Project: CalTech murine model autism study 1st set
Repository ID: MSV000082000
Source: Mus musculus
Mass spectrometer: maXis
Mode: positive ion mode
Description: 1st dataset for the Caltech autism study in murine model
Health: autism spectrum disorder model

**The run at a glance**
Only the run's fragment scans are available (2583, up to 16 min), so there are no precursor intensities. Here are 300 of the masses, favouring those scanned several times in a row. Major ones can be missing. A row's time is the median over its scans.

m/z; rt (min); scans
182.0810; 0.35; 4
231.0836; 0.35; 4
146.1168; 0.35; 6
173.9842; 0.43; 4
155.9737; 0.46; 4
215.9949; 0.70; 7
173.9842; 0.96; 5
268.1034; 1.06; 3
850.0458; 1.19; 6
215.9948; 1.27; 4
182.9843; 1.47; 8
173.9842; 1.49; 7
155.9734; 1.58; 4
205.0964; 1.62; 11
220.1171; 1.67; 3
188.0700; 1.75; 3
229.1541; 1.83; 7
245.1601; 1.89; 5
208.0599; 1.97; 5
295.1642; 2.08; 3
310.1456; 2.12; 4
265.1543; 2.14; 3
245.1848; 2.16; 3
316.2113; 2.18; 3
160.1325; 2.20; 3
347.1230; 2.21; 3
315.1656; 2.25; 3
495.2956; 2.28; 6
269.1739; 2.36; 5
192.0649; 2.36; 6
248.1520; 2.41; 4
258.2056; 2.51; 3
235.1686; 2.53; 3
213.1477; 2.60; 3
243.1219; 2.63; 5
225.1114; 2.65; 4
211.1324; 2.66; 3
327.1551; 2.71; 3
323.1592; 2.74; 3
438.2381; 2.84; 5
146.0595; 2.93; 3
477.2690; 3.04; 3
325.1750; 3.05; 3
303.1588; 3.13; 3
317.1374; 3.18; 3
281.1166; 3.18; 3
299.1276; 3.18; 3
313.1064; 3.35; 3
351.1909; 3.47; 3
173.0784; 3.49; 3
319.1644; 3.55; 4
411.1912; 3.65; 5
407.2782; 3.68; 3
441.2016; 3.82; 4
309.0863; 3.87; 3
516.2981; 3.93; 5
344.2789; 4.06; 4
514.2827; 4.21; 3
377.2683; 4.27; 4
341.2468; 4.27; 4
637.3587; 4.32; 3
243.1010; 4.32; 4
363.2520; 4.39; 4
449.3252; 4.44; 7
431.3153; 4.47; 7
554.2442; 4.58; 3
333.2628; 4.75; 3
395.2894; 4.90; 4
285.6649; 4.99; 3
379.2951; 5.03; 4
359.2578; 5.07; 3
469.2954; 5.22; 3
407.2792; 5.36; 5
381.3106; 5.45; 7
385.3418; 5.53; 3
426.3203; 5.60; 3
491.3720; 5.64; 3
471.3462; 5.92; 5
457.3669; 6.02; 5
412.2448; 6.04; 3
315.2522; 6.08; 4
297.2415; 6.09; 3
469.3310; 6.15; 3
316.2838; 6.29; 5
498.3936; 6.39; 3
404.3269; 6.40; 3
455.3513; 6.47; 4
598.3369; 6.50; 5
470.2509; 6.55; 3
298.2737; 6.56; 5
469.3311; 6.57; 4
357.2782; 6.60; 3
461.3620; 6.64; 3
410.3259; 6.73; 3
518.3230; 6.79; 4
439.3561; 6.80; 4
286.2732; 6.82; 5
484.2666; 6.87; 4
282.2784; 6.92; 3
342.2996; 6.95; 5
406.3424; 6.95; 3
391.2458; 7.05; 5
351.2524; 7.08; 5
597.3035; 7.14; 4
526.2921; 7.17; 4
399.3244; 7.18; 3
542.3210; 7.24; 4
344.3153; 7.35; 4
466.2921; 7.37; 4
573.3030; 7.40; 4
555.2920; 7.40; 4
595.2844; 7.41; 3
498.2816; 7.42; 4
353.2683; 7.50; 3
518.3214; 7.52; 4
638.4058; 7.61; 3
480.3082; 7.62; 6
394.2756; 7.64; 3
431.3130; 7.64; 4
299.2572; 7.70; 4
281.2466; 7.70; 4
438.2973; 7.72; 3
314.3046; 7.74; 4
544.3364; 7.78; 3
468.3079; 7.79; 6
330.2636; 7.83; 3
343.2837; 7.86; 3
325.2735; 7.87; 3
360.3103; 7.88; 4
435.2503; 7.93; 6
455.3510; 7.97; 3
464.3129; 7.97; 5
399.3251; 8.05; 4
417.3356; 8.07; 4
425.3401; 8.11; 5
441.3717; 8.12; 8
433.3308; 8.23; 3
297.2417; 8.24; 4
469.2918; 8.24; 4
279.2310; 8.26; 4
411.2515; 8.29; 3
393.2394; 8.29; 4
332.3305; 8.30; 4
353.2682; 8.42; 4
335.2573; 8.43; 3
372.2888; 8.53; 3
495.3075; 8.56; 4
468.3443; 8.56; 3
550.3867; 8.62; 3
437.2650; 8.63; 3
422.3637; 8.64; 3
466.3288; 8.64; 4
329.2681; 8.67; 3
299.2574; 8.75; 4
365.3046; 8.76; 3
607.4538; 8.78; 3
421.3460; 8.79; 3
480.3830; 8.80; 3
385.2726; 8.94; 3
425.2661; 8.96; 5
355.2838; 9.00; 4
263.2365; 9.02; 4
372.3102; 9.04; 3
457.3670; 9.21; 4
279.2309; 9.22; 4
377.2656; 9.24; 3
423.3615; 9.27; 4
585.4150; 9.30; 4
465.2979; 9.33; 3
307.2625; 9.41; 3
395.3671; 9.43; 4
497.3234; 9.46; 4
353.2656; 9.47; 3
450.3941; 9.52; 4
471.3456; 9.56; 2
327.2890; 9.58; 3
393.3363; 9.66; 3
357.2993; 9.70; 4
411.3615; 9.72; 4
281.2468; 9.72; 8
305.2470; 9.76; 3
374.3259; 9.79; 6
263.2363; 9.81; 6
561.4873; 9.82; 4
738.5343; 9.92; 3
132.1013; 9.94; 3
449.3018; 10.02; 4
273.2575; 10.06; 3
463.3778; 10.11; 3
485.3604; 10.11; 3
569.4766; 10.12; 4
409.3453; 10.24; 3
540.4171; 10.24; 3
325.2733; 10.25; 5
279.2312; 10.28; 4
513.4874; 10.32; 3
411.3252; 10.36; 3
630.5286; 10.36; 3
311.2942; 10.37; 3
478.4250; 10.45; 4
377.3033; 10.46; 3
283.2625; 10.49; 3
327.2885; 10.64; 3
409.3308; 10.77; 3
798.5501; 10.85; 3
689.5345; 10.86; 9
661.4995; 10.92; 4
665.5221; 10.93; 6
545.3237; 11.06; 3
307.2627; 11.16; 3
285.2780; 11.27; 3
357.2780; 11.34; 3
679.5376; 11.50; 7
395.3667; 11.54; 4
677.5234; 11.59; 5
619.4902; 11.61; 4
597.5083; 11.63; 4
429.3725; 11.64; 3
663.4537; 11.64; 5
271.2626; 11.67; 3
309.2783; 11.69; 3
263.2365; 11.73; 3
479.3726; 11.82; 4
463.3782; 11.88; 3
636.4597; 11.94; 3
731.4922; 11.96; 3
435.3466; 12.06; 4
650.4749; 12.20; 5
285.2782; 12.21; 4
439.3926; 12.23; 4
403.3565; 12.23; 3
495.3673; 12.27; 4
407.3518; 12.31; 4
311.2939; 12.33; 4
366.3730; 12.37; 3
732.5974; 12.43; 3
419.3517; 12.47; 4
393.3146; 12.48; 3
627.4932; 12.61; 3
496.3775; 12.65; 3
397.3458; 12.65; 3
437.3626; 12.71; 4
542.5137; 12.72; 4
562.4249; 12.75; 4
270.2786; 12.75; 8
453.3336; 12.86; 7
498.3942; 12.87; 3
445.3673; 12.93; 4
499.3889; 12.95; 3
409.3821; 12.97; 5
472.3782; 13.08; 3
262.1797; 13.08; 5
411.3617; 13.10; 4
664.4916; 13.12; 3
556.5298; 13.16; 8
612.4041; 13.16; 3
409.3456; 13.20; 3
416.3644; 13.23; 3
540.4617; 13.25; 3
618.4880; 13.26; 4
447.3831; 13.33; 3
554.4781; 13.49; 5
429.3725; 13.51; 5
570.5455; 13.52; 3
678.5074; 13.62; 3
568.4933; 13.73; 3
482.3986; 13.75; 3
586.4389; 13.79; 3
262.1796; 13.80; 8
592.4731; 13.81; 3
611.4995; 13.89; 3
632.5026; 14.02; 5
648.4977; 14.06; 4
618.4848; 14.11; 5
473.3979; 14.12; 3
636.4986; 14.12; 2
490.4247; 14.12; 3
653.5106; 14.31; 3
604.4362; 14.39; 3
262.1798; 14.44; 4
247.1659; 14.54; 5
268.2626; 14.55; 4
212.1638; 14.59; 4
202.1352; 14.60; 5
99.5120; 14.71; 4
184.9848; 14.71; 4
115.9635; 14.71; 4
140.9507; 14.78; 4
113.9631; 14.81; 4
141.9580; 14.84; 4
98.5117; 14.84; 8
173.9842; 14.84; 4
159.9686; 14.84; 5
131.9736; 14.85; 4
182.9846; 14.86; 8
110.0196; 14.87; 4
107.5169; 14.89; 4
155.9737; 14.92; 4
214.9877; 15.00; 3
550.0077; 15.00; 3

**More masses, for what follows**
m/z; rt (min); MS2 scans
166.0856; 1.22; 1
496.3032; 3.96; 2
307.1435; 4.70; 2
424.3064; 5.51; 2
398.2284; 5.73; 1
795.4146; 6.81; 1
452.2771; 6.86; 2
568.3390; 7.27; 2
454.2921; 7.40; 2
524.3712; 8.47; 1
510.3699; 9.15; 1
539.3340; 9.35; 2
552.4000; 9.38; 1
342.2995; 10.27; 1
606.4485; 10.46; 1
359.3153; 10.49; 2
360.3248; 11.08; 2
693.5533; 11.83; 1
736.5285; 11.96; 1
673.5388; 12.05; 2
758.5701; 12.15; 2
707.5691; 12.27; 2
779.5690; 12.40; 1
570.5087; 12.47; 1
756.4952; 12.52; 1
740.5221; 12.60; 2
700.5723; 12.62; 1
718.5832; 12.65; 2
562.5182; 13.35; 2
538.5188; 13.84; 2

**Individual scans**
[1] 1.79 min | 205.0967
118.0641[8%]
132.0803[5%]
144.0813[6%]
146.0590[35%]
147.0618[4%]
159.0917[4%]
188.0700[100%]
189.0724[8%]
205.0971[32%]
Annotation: Neutral formula C11H12N2O2 ([M+H]+); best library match Tryptophan, SMILES NC(Cc1c[nH]c2ccccc12)C(=O)O. Ambiguous: O=C(O)CNCc1c[nH]c2ccccc12 fits too.
Peak formulas, by exact mass: 205.0971 C11H13N2O2+ precursor; 188.0700 C11H10NO2+ (NH3 lost); 159.0917 C10H11N2+ (CH2O2 lost); 146.0590 C9H8NO+ (C2H5NO lost); 132.0803 C9H10N+ (C2H3NO2 lost); 118.0641 C8H8N+ (C3H5NO2 lost)

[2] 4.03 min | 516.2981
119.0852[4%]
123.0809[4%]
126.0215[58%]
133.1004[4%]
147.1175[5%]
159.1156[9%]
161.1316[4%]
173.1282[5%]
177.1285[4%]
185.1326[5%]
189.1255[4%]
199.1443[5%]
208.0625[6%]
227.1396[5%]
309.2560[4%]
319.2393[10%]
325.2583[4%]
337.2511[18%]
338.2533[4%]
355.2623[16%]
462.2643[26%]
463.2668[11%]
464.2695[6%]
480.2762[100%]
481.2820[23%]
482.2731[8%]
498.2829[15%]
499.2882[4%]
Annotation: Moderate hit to taurohyocholic acid, C(CNC(=O)CCC(C)C1CCC2C3C(O)C(O)C4CC(O)CCC4(C)C3CCC12C)S(=O)(=O)O; C26H45NO7S as [M+H]+. The formula is firmer than the structure. Could also be Taurocholic acid (CC(CCC(=O)NCCS(=O)(=O)O)C1CCC2C3C(O)CC4CC(O)CCC4(C)C3CC(O)C12C).
Peak formulas, by exact mass: 480.2762 C26H42NO5S+ (2 H2O lost); 462.2643 C26H40NO4S+ (3 H2O lost); 355.2623 C24H35O2+; 337.2511 C24H33O+; 309.2560 C23H33+; 208.0625 C7H14NO4S+; 185.1326 C14H17+; 161.1316 C12H17+; 159.1156 C12H15+; 133.1004 C10H13+; 126.0215 C2H8NO3S+

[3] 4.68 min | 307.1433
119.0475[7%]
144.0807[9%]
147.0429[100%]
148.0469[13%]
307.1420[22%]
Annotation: [M+H]+ of C19H18N2O2; best candidate, uncertain: O=C(C=Cc1ccc(O)cc1)NCCc1c[nH]c2ccccc12.
Peak formulas, by exact mass: 307.1420 C19H19N2O2+ precursor; 147.0429 C9H7O2+; 144.0807 C10H10N+
Ranked candidates for C19H18N2O2 [M+H]+: O=C(C=Cc1ccc(O)cc1)NCCc1c[nH]c2ccccc12 57%; O=C(C=Cc1ccc(O)cc1)NCCc1cc2ccccc2[nH]1 3%; something else 40%

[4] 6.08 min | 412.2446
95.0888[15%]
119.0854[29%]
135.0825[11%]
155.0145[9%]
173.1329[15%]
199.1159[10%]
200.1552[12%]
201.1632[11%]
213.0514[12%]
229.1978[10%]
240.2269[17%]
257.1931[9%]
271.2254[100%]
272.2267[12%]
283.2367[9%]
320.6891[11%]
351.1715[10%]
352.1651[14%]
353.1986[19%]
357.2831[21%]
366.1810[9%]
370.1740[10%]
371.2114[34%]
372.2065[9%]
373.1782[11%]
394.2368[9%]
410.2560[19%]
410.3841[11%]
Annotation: Lipid: LPE 13:0 (C18H38NO7P, [M+H]+).
Peak formulas, by exact mass: 271.2254 C16H31O3+; 213.0514 C6H14O6P+; 201.1632 C15H21+; 119.0854 C9H11+

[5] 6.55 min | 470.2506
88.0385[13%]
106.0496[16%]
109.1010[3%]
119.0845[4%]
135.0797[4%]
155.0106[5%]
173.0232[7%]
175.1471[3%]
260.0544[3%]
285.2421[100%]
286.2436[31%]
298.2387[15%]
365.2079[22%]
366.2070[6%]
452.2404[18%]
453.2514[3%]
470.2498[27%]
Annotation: A weak lead: LPS 14:0, C20H40NO9P, [M+H]+.
Peak formulas, by exact mass: 470.2498 C20H41NO9P+ precursor; 452.2404 C20H39NO8P+ (H2O lost); 365.2079 C17H34O6P+; 285.2421 C17H33O3+; 155.0106 C3H8O5P+; 135.0797 C9H11O+; 106.0496 C3H8NO3+; 88.0385 C3H6NO2+

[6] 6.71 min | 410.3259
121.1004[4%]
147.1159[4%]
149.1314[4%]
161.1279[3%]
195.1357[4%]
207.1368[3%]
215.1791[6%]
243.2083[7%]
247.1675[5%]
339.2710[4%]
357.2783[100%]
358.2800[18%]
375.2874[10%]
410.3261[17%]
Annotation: ChenoDeoxyCholic acid, CC(CCC(=O)O)C1CCC2C3C(O)CC4CC(O)CCC4(C)C3CCC12C or a close isomer (C24H40O4, [M+NH4]+).
Peak formulas, by exact mass: 410.3261 C24H44NO4+ precursor; 375.2874 C24H39O3+ (H2O + NH3 lost); 357.2783 C24H37O2+ (2 H2O + NH3 lost); 215.1791 C16H23+; 147.1159 C11H15+

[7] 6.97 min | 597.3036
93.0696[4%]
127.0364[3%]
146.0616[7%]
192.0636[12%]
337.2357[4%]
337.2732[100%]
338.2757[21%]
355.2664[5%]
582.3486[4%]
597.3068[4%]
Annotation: A weak lead: LPI 18:2, C27H49O12P, [M+H]+. This scan alone may not settle the call.
Peak formulas, by exact mass: 597.3068 C27H50O12P+ precursor; 337.2732 C21H37O3+; 337.2357 C20H33O4+

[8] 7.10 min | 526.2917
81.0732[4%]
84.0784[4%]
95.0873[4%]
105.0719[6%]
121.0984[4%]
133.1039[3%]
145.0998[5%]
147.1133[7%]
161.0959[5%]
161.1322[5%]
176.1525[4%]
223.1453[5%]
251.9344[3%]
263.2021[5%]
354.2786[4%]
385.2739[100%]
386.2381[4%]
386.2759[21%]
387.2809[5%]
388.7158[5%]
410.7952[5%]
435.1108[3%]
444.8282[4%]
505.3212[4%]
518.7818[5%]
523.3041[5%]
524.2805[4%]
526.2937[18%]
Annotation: Fragments are those of a lysophosphatidylethanolamine. Mass fits LPE 22:6, C27H44NO7P, as [M+H]+.
Peak formulas, by exact mass: 526.2937 C27H45NO7P+ precursor; 223.1453 C10H24O3P+; 161.1322 C12H17+; 161.0959 C11H13O+; 145.0998 C11H13+

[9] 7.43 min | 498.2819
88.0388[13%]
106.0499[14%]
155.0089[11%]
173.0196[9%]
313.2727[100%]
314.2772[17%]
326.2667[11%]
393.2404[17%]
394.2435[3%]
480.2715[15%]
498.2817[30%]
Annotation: Probably LPS 16:0, C22H44NO9P, as [M+H]+.
Peak formulas, by exact mass: 498.2817 C22H45NO9P+ precursor; 480.2715 C22H43NO8P+ (H2O lost); 326.2667 C19H36NO3+; 313.2727 C19H37O3+; 173.0196 C3H10O6P+; 155.0089 C3H8O5P+; 106.0499 C3H8NO3+; 88.0388 C3H6NO2+

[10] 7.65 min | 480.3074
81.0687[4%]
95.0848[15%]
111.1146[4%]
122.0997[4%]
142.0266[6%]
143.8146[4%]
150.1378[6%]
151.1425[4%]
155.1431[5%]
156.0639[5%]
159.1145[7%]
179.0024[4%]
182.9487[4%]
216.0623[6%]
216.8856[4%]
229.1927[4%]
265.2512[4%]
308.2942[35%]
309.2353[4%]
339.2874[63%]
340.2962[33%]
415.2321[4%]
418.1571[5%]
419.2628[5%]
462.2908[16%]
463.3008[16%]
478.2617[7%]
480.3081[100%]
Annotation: Lipid: LPE 18:1 (C23H46NO7P, [M+H]+).
Peak formulas, by exact mass: 480.3081 C23H47NO7P+ precursor; 339.2874 C21H39O3+; 308.2942 C20H38NO+; 265.2512 C18H33O+; 216.0623 C5H15NO6P+; 156.0639 C7H10NO3+; 155.1431 C10H19O+; 142.0266 C2H9NO4P+; 95.0848 C7H11+; 81.0687 C6H9+

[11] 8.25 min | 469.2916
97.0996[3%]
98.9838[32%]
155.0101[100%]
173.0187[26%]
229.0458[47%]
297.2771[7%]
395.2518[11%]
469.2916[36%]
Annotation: [M+H]+ of LPG O-16:1, C22H45O8P.
Peak formulas, by exact mass: 469.2916 C22H46O8P+ precursor; 297.2771 C19H37O2+; 229.0458 C6H14O7P+; 155.0101 C3H8O5P+; 98.9838 H4O4P+

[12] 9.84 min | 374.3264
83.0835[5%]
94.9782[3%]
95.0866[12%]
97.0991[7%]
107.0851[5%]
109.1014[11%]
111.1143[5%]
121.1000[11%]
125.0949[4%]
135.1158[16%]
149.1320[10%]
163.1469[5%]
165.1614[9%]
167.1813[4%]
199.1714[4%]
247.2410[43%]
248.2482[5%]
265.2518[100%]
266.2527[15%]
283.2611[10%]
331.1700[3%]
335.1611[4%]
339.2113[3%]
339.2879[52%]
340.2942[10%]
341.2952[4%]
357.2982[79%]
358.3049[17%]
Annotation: [M+NH4]+ of MG 18:1, C21H40O4.
Peak formulas, by exact mass: 357.2982 C21H41O4+ (NH3 lost); 339.2879 C21H39O3+ (H2O + NH3 lost); 283.2611 C18H35O2+ (C3H9NO2 lost); 265.2518 C18H33O+; 247.2410 C18H31+; 163.1469 C12H19+; 149.1320 C11H17+; 135.1158 C10H15+; 121.1000 C9H13+; 109.1014 C8H13+; 107.0851 C8H11+

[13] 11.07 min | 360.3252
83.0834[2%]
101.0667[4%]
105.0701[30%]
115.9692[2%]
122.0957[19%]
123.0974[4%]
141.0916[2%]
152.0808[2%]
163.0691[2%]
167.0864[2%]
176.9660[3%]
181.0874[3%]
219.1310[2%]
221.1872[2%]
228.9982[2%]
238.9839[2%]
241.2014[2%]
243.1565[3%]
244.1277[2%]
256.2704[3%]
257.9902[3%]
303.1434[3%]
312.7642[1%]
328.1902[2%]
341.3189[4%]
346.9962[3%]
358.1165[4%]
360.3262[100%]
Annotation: [M+H]+ of C24H41NO; a weak lead is C16 0 N-Acyl 2-phenylethylamine, CCCCCCCCCCCCCCCC(=O)NCCc1ccccc1 or something close to it.
Peak formulas, by exact mass: 360.3262 C24H42NO+ precursor; 122.0957 C8H12N+; 105.0701 C8H9+
Ranked candidates for C24H41NO [M+H]+: C16 0 N-Acyl 2-phenylethylamine, CCCCCCCCCCCCCCCC(=O)NCCc1ccccc1 23%; N-[(4-methylphenyl)methyl]hexadecanamide, CCCCCCCCCCCCCCCC(=O)NCc1ccc(C)cc1 4%; something else 73%

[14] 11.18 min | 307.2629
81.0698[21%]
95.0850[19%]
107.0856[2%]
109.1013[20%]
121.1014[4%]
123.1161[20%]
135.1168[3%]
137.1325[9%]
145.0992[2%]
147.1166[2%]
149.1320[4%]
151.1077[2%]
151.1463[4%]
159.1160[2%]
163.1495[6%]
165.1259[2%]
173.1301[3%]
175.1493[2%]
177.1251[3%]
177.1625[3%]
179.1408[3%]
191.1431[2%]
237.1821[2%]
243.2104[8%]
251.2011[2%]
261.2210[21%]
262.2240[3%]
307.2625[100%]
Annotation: Probably FA 18:3 ethyl ester, C20H34O2, as [M+H]+.
Peak formulas, by exact mass: 307.2625 C20H35O2+ precursor; 261.2210 C18H29O+ (C2H6O lost); 243.2104 C18H27+; 191.1431 C13H19O+; 177.1625 C13H21+; 165.1259 C11H17O+; 159.1160 C12H15+; 149.1320 C11H17+; 147.1166 C11H15+; 137.1325 C10H17+; 135.1168 C10H15+; 123.1161 C9H15+; 121.1014 C9H13+; 109.1013 C8H13+; 107.0856 C8H11+; 95.0850 C7H11+; 81.0698 C6H9+

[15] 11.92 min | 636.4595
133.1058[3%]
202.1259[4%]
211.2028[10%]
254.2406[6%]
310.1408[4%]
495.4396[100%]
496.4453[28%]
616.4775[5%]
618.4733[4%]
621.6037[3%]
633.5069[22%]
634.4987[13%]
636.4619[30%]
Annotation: Level 3: PE 28:0 | C33H66NO8P | [M+H]+.
Peak formulas, by exact mass: 636.4619 C33H67NO8P+ precursor; 495.4396 C31H59O4+; 310.1408 C12H25NO6P+

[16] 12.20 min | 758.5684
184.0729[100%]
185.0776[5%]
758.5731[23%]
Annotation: Fragments are those of a phosphatidylcholine. Mass fits PC 34:2, C42H80NO8P, as [M+H]+. Sum composition; the individual chains are not resolved.
Peak formulas, by exact mass: 758.5731 C42H81NO8P+ precursor; 184.0729 C5H15NO4P+

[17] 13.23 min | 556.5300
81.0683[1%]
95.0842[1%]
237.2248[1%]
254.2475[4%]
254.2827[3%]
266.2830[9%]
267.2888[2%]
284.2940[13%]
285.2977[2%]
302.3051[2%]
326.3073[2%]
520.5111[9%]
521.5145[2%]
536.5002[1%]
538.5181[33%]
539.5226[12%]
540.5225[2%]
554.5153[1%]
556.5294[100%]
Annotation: Probably Cer 34:0;O3, C34H69NO4, as [M+H]+.
Peak formulas, by exact mass: 556.5294 C34H70NO4+ precursor; 538.5181 C34H68NO3+ (H2O lost); 302.3051 C18H40NO2+; 284.2940 C18H38NO+; 266.2830 C18H36N+; 254.2827 C17H36N+; 254.2475 C16H32NO+

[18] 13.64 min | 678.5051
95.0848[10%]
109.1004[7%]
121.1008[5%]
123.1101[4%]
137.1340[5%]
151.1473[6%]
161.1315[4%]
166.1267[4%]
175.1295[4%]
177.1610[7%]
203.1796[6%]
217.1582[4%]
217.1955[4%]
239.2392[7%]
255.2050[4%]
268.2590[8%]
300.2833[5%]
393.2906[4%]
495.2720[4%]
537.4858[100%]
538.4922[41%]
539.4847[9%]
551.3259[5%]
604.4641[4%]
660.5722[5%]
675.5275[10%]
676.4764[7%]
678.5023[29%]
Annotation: Fragments are those of a phosphatidylethanolamine. Mass fits PE 31:0, C36H72NO8P, as [M+H]+. Sum composition; the individual chains are not resolved.
Peak formulas, by exact mass: 678.5023 C36H73NO8P+ precursor; 537.4858 C34H65O4+; 217.1582 C15H21O+; 151.1473 C11H19+; 121.1008 C9H13+; 109.1004 C8H13+; 95.0848 C7H11+

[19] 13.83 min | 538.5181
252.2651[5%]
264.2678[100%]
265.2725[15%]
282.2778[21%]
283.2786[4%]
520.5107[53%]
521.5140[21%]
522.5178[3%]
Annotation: The fragments point to ceramide: Cer 18:1;O2/16:0, C34H67NO3, [M+H]+.
Peak formulas, by exact mass: 282.2778 C18H36NO+; 264.2678 C18H34N+

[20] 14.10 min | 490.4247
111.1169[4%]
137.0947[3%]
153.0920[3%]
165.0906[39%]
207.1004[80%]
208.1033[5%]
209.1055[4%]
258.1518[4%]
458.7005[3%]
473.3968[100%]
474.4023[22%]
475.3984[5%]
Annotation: [M+NH4]+ of C31H52O3; probably alpha-TOCHOPHERYL ACETATE, CC(=O)Oc1c(C)c(C)c2c(c1C)CCC(C)(CCCC(C)CCCC(C)CCCC(C)C)O2 or a near isomer. Class: Prenol lipids.
Peak formulas, by exact mass: 473.3968 C31H53O3+ (NH3 lost); 207.1004 C12H15O3+; 165.0906 C10H13O2+

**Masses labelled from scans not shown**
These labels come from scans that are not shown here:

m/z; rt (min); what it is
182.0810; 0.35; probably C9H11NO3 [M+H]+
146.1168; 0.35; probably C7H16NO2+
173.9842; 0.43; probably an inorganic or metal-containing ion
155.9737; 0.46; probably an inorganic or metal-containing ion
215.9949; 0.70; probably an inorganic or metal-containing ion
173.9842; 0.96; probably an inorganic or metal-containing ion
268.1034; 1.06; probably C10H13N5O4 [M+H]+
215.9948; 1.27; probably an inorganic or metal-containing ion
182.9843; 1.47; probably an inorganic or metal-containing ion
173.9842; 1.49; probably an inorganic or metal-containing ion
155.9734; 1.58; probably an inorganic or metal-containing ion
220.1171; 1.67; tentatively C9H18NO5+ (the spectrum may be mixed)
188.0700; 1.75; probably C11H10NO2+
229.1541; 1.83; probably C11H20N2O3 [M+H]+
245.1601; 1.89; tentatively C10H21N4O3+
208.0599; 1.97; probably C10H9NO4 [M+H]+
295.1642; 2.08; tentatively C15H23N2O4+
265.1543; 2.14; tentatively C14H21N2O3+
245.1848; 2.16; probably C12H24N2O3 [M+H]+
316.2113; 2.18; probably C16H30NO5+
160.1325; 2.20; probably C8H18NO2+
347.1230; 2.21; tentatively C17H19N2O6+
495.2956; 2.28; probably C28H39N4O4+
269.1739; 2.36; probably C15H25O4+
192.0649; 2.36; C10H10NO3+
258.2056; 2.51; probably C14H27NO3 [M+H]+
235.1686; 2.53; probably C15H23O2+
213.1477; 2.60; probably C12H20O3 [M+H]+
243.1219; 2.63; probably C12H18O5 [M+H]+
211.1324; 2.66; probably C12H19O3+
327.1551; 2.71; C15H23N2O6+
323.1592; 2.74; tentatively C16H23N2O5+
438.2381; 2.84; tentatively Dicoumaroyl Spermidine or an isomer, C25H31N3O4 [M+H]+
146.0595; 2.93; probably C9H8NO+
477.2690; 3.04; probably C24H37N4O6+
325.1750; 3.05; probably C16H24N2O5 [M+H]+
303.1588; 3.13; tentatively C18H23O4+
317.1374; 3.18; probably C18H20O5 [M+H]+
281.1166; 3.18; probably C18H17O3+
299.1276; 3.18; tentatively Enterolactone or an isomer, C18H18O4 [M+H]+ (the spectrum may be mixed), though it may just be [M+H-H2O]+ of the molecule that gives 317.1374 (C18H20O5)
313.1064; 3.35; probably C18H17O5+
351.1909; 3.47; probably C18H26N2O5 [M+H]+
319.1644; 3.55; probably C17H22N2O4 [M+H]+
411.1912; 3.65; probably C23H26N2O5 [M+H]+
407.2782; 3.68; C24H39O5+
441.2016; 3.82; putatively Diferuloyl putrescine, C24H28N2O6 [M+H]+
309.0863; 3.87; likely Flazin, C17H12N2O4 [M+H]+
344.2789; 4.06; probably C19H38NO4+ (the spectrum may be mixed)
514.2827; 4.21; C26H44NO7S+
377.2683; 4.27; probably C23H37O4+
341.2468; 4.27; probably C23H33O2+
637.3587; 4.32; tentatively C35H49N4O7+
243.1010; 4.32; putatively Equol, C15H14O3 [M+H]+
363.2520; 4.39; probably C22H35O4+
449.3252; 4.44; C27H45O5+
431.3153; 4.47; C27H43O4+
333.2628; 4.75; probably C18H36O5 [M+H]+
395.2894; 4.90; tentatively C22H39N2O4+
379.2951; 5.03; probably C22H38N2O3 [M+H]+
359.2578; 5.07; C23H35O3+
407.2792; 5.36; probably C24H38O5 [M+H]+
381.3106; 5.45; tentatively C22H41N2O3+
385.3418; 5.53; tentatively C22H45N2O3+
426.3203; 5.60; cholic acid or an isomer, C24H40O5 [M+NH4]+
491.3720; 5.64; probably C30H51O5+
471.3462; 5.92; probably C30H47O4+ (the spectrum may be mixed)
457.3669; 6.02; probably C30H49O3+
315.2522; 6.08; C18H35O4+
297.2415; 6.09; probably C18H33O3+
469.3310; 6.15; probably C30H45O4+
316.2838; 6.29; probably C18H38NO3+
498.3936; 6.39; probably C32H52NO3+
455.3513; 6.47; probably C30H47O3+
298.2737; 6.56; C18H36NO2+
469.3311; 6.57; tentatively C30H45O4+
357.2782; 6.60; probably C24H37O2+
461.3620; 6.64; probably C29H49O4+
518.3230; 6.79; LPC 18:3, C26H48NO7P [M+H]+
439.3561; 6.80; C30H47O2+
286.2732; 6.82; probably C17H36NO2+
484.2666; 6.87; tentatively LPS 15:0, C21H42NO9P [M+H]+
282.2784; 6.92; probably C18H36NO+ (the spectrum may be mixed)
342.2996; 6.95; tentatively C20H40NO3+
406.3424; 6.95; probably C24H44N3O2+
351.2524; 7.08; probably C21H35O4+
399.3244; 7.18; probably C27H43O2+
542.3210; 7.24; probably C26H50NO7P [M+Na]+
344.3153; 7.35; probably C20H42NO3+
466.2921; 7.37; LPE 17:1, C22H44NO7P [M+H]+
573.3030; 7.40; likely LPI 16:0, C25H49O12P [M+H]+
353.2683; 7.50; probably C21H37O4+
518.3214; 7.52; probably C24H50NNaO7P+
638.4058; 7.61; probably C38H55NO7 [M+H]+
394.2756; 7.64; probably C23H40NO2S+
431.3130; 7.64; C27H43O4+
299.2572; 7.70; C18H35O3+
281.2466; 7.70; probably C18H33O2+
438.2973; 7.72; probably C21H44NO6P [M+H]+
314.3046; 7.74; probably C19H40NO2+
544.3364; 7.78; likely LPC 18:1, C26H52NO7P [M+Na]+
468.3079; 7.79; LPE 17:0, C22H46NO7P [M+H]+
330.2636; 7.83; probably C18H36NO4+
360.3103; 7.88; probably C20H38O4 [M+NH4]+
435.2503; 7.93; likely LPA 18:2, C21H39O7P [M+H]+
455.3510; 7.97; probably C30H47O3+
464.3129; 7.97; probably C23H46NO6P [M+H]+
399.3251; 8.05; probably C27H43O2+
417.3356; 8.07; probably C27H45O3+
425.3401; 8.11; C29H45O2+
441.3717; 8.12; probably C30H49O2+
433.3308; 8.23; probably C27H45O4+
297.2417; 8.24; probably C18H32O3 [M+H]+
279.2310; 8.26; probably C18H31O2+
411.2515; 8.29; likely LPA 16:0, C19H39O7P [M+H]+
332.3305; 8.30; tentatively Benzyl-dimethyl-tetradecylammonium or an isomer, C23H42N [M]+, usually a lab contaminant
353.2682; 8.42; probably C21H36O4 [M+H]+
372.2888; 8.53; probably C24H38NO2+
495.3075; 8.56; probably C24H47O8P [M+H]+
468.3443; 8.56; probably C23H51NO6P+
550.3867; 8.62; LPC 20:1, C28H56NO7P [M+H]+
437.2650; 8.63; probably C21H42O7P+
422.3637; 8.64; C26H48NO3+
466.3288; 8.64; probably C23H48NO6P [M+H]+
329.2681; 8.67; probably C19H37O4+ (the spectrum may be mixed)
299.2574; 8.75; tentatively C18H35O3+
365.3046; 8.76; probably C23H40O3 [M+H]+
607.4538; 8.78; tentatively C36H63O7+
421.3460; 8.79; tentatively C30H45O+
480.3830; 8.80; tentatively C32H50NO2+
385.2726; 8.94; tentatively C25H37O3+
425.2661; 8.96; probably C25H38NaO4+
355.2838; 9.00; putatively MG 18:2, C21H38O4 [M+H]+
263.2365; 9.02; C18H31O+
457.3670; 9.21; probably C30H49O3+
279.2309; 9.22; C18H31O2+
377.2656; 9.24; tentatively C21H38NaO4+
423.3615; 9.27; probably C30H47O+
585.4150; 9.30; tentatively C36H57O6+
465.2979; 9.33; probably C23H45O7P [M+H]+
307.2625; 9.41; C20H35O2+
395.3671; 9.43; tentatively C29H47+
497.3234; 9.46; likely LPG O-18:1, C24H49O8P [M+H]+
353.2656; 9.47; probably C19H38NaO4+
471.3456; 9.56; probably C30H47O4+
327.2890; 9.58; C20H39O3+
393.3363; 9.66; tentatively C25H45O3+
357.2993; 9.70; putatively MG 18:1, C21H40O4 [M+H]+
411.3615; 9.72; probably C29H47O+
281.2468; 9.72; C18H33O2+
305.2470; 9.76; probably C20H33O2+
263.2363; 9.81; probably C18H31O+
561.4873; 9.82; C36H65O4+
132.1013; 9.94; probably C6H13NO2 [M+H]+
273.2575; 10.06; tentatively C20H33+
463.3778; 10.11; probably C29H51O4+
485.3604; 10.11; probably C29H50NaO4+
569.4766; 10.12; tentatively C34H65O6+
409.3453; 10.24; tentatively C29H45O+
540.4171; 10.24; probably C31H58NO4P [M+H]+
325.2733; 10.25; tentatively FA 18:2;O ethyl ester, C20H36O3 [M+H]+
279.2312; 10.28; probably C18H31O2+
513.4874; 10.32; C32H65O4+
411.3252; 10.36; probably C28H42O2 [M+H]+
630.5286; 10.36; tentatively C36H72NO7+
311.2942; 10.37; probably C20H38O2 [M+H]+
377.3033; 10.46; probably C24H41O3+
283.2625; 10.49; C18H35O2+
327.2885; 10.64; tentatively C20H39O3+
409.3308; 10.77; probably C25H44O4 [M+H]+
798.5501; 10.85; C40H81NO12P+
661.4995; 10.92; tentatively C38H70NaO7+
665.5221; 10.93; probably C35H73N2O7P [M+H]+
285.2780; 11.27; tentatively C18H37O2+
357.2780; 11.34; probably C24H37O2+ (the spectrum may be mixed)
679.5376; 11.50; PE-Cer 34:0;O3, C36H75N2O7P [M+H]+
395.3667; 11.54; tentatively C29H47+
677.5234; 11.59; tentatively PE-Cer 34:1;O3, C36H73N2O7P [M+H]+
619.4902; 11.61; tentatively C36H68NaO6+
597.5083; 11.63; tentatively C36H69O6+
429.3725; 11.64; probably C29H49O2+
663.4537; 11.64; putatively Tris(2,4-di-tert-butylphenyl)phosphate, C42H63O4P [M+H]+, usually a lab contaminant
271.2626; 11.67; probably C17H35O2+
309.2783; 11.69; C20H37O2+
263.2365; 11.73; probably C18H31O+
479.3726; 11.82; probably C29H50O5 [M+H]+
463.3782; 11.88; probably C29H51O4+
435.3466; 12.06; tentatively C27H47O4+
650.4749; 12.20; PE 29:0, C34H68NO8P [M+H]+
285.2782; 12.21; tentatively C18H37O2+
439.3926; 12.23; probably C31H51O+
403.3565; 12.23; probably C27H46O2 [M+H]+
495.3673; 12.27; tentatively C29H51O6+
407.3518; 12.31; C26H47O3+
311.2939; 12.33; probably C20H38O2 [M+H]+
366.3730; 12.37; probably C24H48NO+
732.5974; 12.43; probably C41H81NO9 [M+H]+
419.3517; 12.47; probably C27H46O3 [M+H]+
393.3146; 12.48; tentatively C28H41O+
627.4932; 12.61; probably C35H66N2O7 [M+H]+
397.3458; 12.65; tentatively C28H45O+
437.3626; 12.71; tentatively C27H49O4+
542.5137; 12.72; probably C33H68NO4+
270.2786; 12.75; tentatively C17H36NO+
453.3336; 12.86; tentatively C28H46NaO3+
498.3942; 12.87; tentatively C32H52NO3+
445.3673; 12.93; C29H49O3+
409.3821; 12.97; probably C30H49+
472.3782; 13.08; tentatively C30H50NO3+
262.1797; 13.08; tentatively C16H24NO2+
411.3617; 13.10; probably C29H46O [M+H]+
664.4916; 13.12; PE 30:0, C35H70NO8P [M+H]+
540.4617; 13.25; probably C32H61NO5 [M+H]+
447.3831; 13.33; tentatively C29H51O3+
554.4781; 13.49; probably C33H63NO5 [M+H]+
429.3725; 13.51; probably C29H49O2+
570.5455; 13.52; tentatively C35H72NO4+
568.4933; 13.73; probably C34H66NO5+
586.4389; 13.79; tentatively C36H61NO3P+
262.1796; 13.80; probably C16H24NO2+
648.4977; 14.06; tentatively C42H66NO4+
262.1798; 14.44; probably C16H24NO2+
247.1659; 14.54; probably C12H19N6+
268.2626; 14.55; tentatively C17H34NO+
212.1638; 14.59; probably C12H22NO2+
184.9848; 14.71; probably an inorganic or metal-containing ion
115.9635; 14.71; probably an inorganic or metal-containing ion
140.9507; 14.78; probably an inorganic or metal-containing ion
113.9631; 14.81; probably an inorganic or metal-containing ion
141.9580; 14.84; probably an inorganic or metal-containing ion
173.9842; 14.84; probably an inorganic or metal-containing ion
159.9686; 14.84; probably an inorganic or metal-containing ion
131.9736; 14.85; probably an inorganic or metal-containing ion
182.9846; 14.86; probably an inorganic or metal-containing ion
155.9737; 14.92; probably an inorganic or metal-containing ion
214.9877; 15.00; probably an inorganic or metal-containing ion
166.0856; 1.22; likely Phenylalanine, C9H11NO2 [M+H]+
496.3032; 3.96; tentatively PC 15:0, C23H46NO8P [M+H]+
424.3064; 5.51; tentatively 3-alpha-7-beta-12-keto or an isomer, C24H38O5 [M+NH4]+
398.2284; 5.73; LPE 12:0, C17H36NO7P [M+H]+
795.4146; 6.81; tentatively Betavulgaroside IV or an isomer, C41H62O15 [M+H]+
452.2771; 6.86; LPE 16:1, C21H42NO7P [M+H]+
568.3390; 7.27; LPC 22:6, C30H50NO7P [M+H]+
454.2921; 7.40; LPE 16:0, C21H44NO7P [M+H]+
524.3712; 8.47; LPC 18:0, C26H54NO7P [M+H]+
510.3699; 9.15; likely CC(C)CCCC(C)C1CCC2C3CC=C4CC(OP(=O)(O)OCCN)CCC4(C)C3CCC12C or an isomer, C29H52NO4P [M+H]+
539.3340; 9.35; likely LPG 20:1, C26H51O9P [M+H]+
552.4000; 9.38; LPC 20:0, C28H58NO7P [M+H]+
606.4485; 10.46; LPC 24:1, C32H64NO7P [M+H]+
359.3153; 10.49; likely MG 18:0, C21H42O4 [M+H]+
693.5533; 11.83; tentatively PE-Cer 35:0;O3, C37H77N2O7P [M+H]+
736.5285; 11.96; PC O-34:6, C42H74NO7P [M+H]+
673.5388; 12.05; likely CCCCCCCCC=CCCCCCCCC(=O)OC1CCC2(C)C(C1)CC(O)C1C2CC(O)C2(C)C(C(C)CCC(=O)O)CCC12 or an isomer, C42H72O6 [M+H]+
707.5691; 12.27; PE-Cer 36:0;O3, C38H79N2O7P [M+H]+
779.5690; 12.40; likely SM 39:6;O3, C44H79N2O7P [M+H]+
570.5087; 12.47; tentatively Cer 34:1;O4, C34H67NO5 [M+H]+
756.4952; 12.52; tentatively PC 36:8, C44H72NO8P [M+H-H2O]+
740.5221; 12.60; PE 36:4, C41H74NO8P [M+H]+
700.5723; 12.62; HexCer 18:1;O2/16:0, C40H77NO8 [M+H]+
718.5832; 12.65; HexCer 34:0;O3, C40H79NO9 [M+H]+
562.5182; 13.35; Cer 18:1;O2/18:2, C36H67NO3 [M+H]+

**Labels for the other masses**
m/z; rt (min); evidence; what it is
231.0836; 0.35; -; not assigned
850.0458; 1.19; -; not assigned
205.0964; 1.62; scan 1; putatively Tryptophan or an isomer, C11H12N2O2 [M+H]+
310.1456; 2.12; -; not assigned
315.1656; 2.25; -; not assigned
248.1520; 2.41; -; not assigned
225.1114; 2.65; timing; probably [M+H-H2O]+ of the molecule that gives 243.1219 (C12H18O5)
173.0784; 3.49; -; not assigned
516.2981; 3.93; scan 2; tentatively taurohyocholic acid or an isomer, C26H45NO7S [M+H]+
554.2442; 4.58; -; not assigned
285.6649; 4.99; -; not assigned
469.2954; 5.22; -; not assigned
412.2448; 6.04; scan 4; LPE 13:0, C18H38NO7P [M+H]+
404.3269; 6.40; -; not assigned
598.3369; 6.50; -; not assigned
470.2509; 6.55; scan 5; tentatively LPS 14:0, C20H40NO9P [M+H]+
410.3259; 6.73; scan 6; ChenoDeoxyCholic acid or an isomer, C24H40O4 [M+NH4]+
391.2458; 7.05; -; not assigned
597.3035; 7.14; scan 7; tentatively LPI 18:2, C27H49O12P [M+H]+
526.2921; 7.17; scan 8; LPE 22:6, C27H44NO7P [M+H]+
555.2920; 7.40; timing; probably [M+H-H2O]+ of the molecule that gives 573.3030 (likely LPI 16:0)
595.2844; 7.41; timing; probably [M+Na]+ of the molecule that gives 573.3030 (likely LPI 16:0)
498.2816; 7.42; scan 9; likely LPS 16:0, C22H44NO9P [M+H]+
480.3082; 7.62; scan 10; LPE 18:1, C23H46NO7P [M+H]+
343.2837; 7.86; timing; probably [M+H]+ of the molecule that gives 360.3103 (C20H38O4)
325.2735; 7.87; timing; probably [M+H-H2O]+ of the molecule that gives 360.3103 (C20H38O4)
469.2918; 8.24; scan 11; LPG O-16:1, C22H45O8P [M+H]+
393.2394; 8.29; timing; probably [M+H-H2O]+ of the molecule that gives 411.2515 (likely LPA 16:0)
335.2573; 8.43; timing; probably [M+H-H2O]+ of the molecule that gives 353.2682 (C21H36O4)
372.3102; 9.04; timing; probably [M+NH4]+ of the molecule that gives 355.2838 (putatively MG 18:2)
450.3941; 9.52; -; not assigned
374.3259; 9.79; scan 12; MG 18:1, C21H40O4 [M+NH4]+
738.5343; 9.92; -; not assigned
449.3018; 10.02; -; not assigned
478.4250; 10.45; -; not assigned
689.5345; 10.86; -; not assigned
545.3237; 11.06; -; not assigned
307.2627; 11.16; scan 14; likely FA 18:3 ethyl ester, C20H34O2 [M+H]+
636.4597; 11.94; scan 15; PE 28:0, C33H66NO8P [M+H]+
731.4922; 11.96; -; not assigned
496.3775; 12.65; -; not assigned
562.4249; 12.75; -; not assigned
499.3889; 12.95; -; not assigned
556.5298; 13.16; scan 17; likely Cer 34:0;O3, C34H69NO4 [M+H]+
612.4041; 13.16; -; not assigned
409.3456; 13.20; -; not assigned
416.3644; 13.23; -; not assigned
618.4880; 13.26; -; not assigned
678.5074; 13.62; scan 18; PE 31:0, C36H72NO8P [M+H]+
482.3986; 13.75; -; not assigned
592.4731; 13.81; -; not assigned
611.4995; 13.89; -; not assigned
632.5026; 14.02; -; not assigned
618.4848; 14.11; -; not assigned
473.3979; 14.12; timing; probably [M+H]+ of the molecule that gives 490.4247 (likely alpha-TOCHOPHERYL ACETATE or an isomer)
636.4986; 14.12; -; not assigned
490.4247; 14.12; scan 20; likely alpha-TOCHOPHERYL ACETATE or an isomer, C31H52O3 [M+NH4]+
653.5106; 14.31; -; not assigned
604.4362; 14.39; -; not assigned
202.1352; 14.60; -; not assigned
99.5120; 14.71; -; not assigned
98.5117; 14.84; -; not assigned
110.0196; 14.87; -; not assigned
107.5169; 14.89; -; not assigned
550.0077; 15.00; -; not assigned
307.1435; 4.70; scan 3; tentatively O=C(C=Cc1ccc(O)cc1)NCCc1c[nH]c2ccccc12, C19H18N2O2 [M+H]+
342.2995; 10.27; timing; probably [M+NH4]+ of the molecule that gives 325.2733 (tentatively FA 18:2;O ethyl ester)
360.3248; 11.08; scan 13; tentatively C16 0 N-Acyl 2-phenylethylamine or an isomer, C24H41NO [M+H]+
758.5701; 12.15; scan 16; PC 34:2, C42H80NO8P [M+H]+
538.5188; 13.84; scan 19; Cer 18:1;O2/16:0, C34H67NO3 [M+H]+

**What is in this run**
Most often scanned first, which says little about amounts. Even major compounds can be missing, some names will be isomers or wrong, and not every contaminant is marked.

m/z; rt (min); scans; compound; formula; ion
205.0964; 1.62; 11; putatively Tryptophan or an isomer; C11H12N2O2; [M+H]+
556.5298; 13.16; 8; likely Cer 34:0;O3; C34H69NO4; [M+H]+
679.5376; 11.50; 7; PE-Cer 34:0;O3; C36H75N2O7P; [M+H]+
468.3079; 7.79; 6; LPE 17:0; C22H46NO7P; [M+H]+
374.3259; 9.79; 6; MG 18:1; C21H40O4; [M+NH4]+
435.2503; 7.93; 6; likely LPA 18:2; C21H39O7P; [M+H]+
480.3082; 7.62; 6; LPE 18:1; C23H46NO7P; [M+H]+
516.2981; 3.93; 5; tentatively taurohyocholic acid or an isomer; C26H45NO7S; [M+H]+
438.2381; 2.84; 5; tentatively Dicoumaroyl Spermidine or an isomer; C25H31N3O4; [M+H]+
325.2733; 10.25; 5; tentatively FA 18:2;O ethyl ester; C20H36O3; [M+H]+
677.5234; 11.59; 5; tentatively PE-Cer 34:1;O3; C36H73N2O7P; [M+H]+
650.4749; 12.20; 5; PE 29:0; C34H68NO8P; [M+H]+
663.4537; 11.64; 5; putatively Tris(2,4-di-tert-butylphenyl)phosphate, usually a lab contaminant; C42H63O4P; [M+H]+
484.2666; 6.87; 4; tentatively LPS 15:0; C21H42NO9P; [M+H]+
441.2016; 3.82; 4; putatively Diferuloyl putrescine; C24H28N2O6; [M+H]+
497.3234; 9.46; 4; likely LPG O-18:1; C24H49O8P; [M+H]+
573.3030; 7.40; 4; likely LPI 16:0; C25H49O12P; [M+H]+
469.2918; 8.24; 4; LPG O-16:1; C22H45O8P; [M+H]+
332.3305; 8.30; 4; tentatively Benzyl-dimethyl-tetradecylammonium or an isomer, usually a lab contaminant; C23H42N; [M]+
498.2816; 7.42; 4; likely LPS 16:0; C22H44NO9P; [M+H]+
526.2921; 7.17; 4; LPE 22:6; C27H44NO7P; [M+H]+
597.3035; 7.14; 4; tentatively LPI 18:2; C27H49O12P; [M+H]+
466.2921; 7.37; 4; LPE 17:1; C22H44NO7P; [M+H]+
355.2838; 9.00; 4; putatively MG 18:2; C21H38O4; [M+H]+
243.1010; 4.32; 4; putatively Equol; C15H14O3; [M+H]+
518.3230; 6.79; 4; LPC 18:3; C26H48NO7P; [M+H]+
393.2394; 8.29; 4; likely LPA 16:0; C19H39O7P; probably [M+H-H2O]+
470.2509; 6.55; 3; tentatively LPS 14:0; C20H40NO9P; [M+H]+
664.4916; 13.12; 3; PE 30:0; C35H70NO8P; [M+H]+
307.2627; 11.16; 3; likely FA 18:3 ethyl ester; C20H34O2; [M+H]+
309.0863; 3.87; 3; likely Flazin; C17H12N2O4; [M+H]+
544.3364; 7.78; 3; likely LPC 18:1; C26H52NO7P; [M+Na]+
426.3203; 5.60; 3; cholic acid or an isomer; C24H40O5; [M+NH4]+
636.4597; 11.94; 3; PE 28:0; C33H66NO8P; [M+H]+
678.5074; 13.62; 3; PE 31:0; C36H72NO8P; [M+H]+
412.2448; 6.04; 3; LPE 13:0; C18H38NO7P; [M+H]+
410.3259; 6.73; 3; ChenoDeoxyCholic acid or an isomer; C24H40O4; [M+NH4]+
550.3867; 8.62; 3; LPC 20:1; C28H56NO7P; [M+H]+
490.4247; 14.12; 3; likely alpha-TOCHOPHERYL ACETATE or an isomer; C31H52O3; [M+NH4]+
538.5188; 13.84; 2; Cer 18:1;O2/16:0; C34H67NO3; [M+H]+
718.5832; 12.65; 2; HexCer 34:0;O3; C40H79NO9; [M+H]+
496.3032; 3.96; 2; tentatively PC 15:0; C23H46NO8P; [M+H]+
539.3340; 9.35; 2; likely LPG 20:1; C26H51O9P; [M+H]+
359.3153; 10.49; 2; likely MG 18:0; C21H42O4; [M+H]+
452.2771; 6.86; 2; LPE 16:1; C21H42NO7P; [M+H]+
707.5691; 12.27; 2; PE-Cer 36:0;O3; C38H79N2O7P; [M+H]+
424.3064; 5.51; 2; tentatively 3-alpha-7-beta-12-keto or an isomer; C24H38O5; [M+NH4]+
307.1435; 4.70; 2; tentatively O=C(C=Cc1ccc(O)cc1)NCCc1c[nH]c2ccccc12; C19H18N2O2; [M+H]+
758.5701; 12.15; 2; PC 34:2; C42H80NO8P; [M+H]+
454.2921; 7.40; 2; LPE 16:0; C21H44NO7P; [M+H]+
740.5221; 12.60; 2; PE 36:4; C41H74NO8P; [M+H]+
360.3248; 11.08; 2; tentatively C16 0 N-Acyl 2-phenylethylamine or an isomer; C24H41NO; [M+H]+
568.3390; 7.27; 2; LPC 22:6; C30H50NO7P; [M+H]+
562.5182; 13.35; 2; Cer 18:1;O2/18:2; C36H67NO3; [M+H]+
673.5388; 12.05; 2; likely CCCCCCCCC=CCCCCCCCC(=O)OC1CCC2(C)C(C1)CC(O)C1C2CC(O)C2(C)C(C(C)CCC(=O)O)CCC12 or an isomer; C42H72O6; [M+H]+
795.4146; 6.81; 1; tentatively Betavulgaroside IV or an isomer; C41H62O15; [M+H]+
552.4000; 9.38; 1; LPC 20:0; C28H58NO7P; [M+H]+
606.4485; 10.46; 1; LPC 24:1; C32H64NO7P; [M+H]+
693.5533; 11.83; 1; tentatively PE-Cer 35:0;O3; C37H77N2O7P; [M+H]+
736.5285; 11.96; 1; PC O-34:6; C42H74NO7P; [M+H]+
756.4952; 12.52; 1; tentatively PC 36:8; C44H72NO8P; [M+H-H2O]+
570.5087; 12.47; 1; tentatively Cer 34:1;O4; C34H67NO5; [M+H]+
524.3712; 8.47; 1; LPC 18:0; C26H54NO7P; [M+H]+
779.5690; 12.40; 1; likely SM 39:6;O3; C44H79N2O7P; [M+H]+
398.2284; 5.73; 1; LPE 12:0; C17H36NO7P; [M+H]+
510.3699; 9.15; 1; likely CC(C)CCCC(C)C1CCC2C3CC=C4CC(OP(=O)(O)OCCN)CCC4(C)C3CCC12C or an isomer; C29H52NO4P; [M+H]+
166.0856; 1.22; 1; likely Phenylalanine; C9H11NO2; [M+H]+
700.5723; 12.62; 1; HexCer 18:1;O2/16:0; C40H77NO8; [M+H]+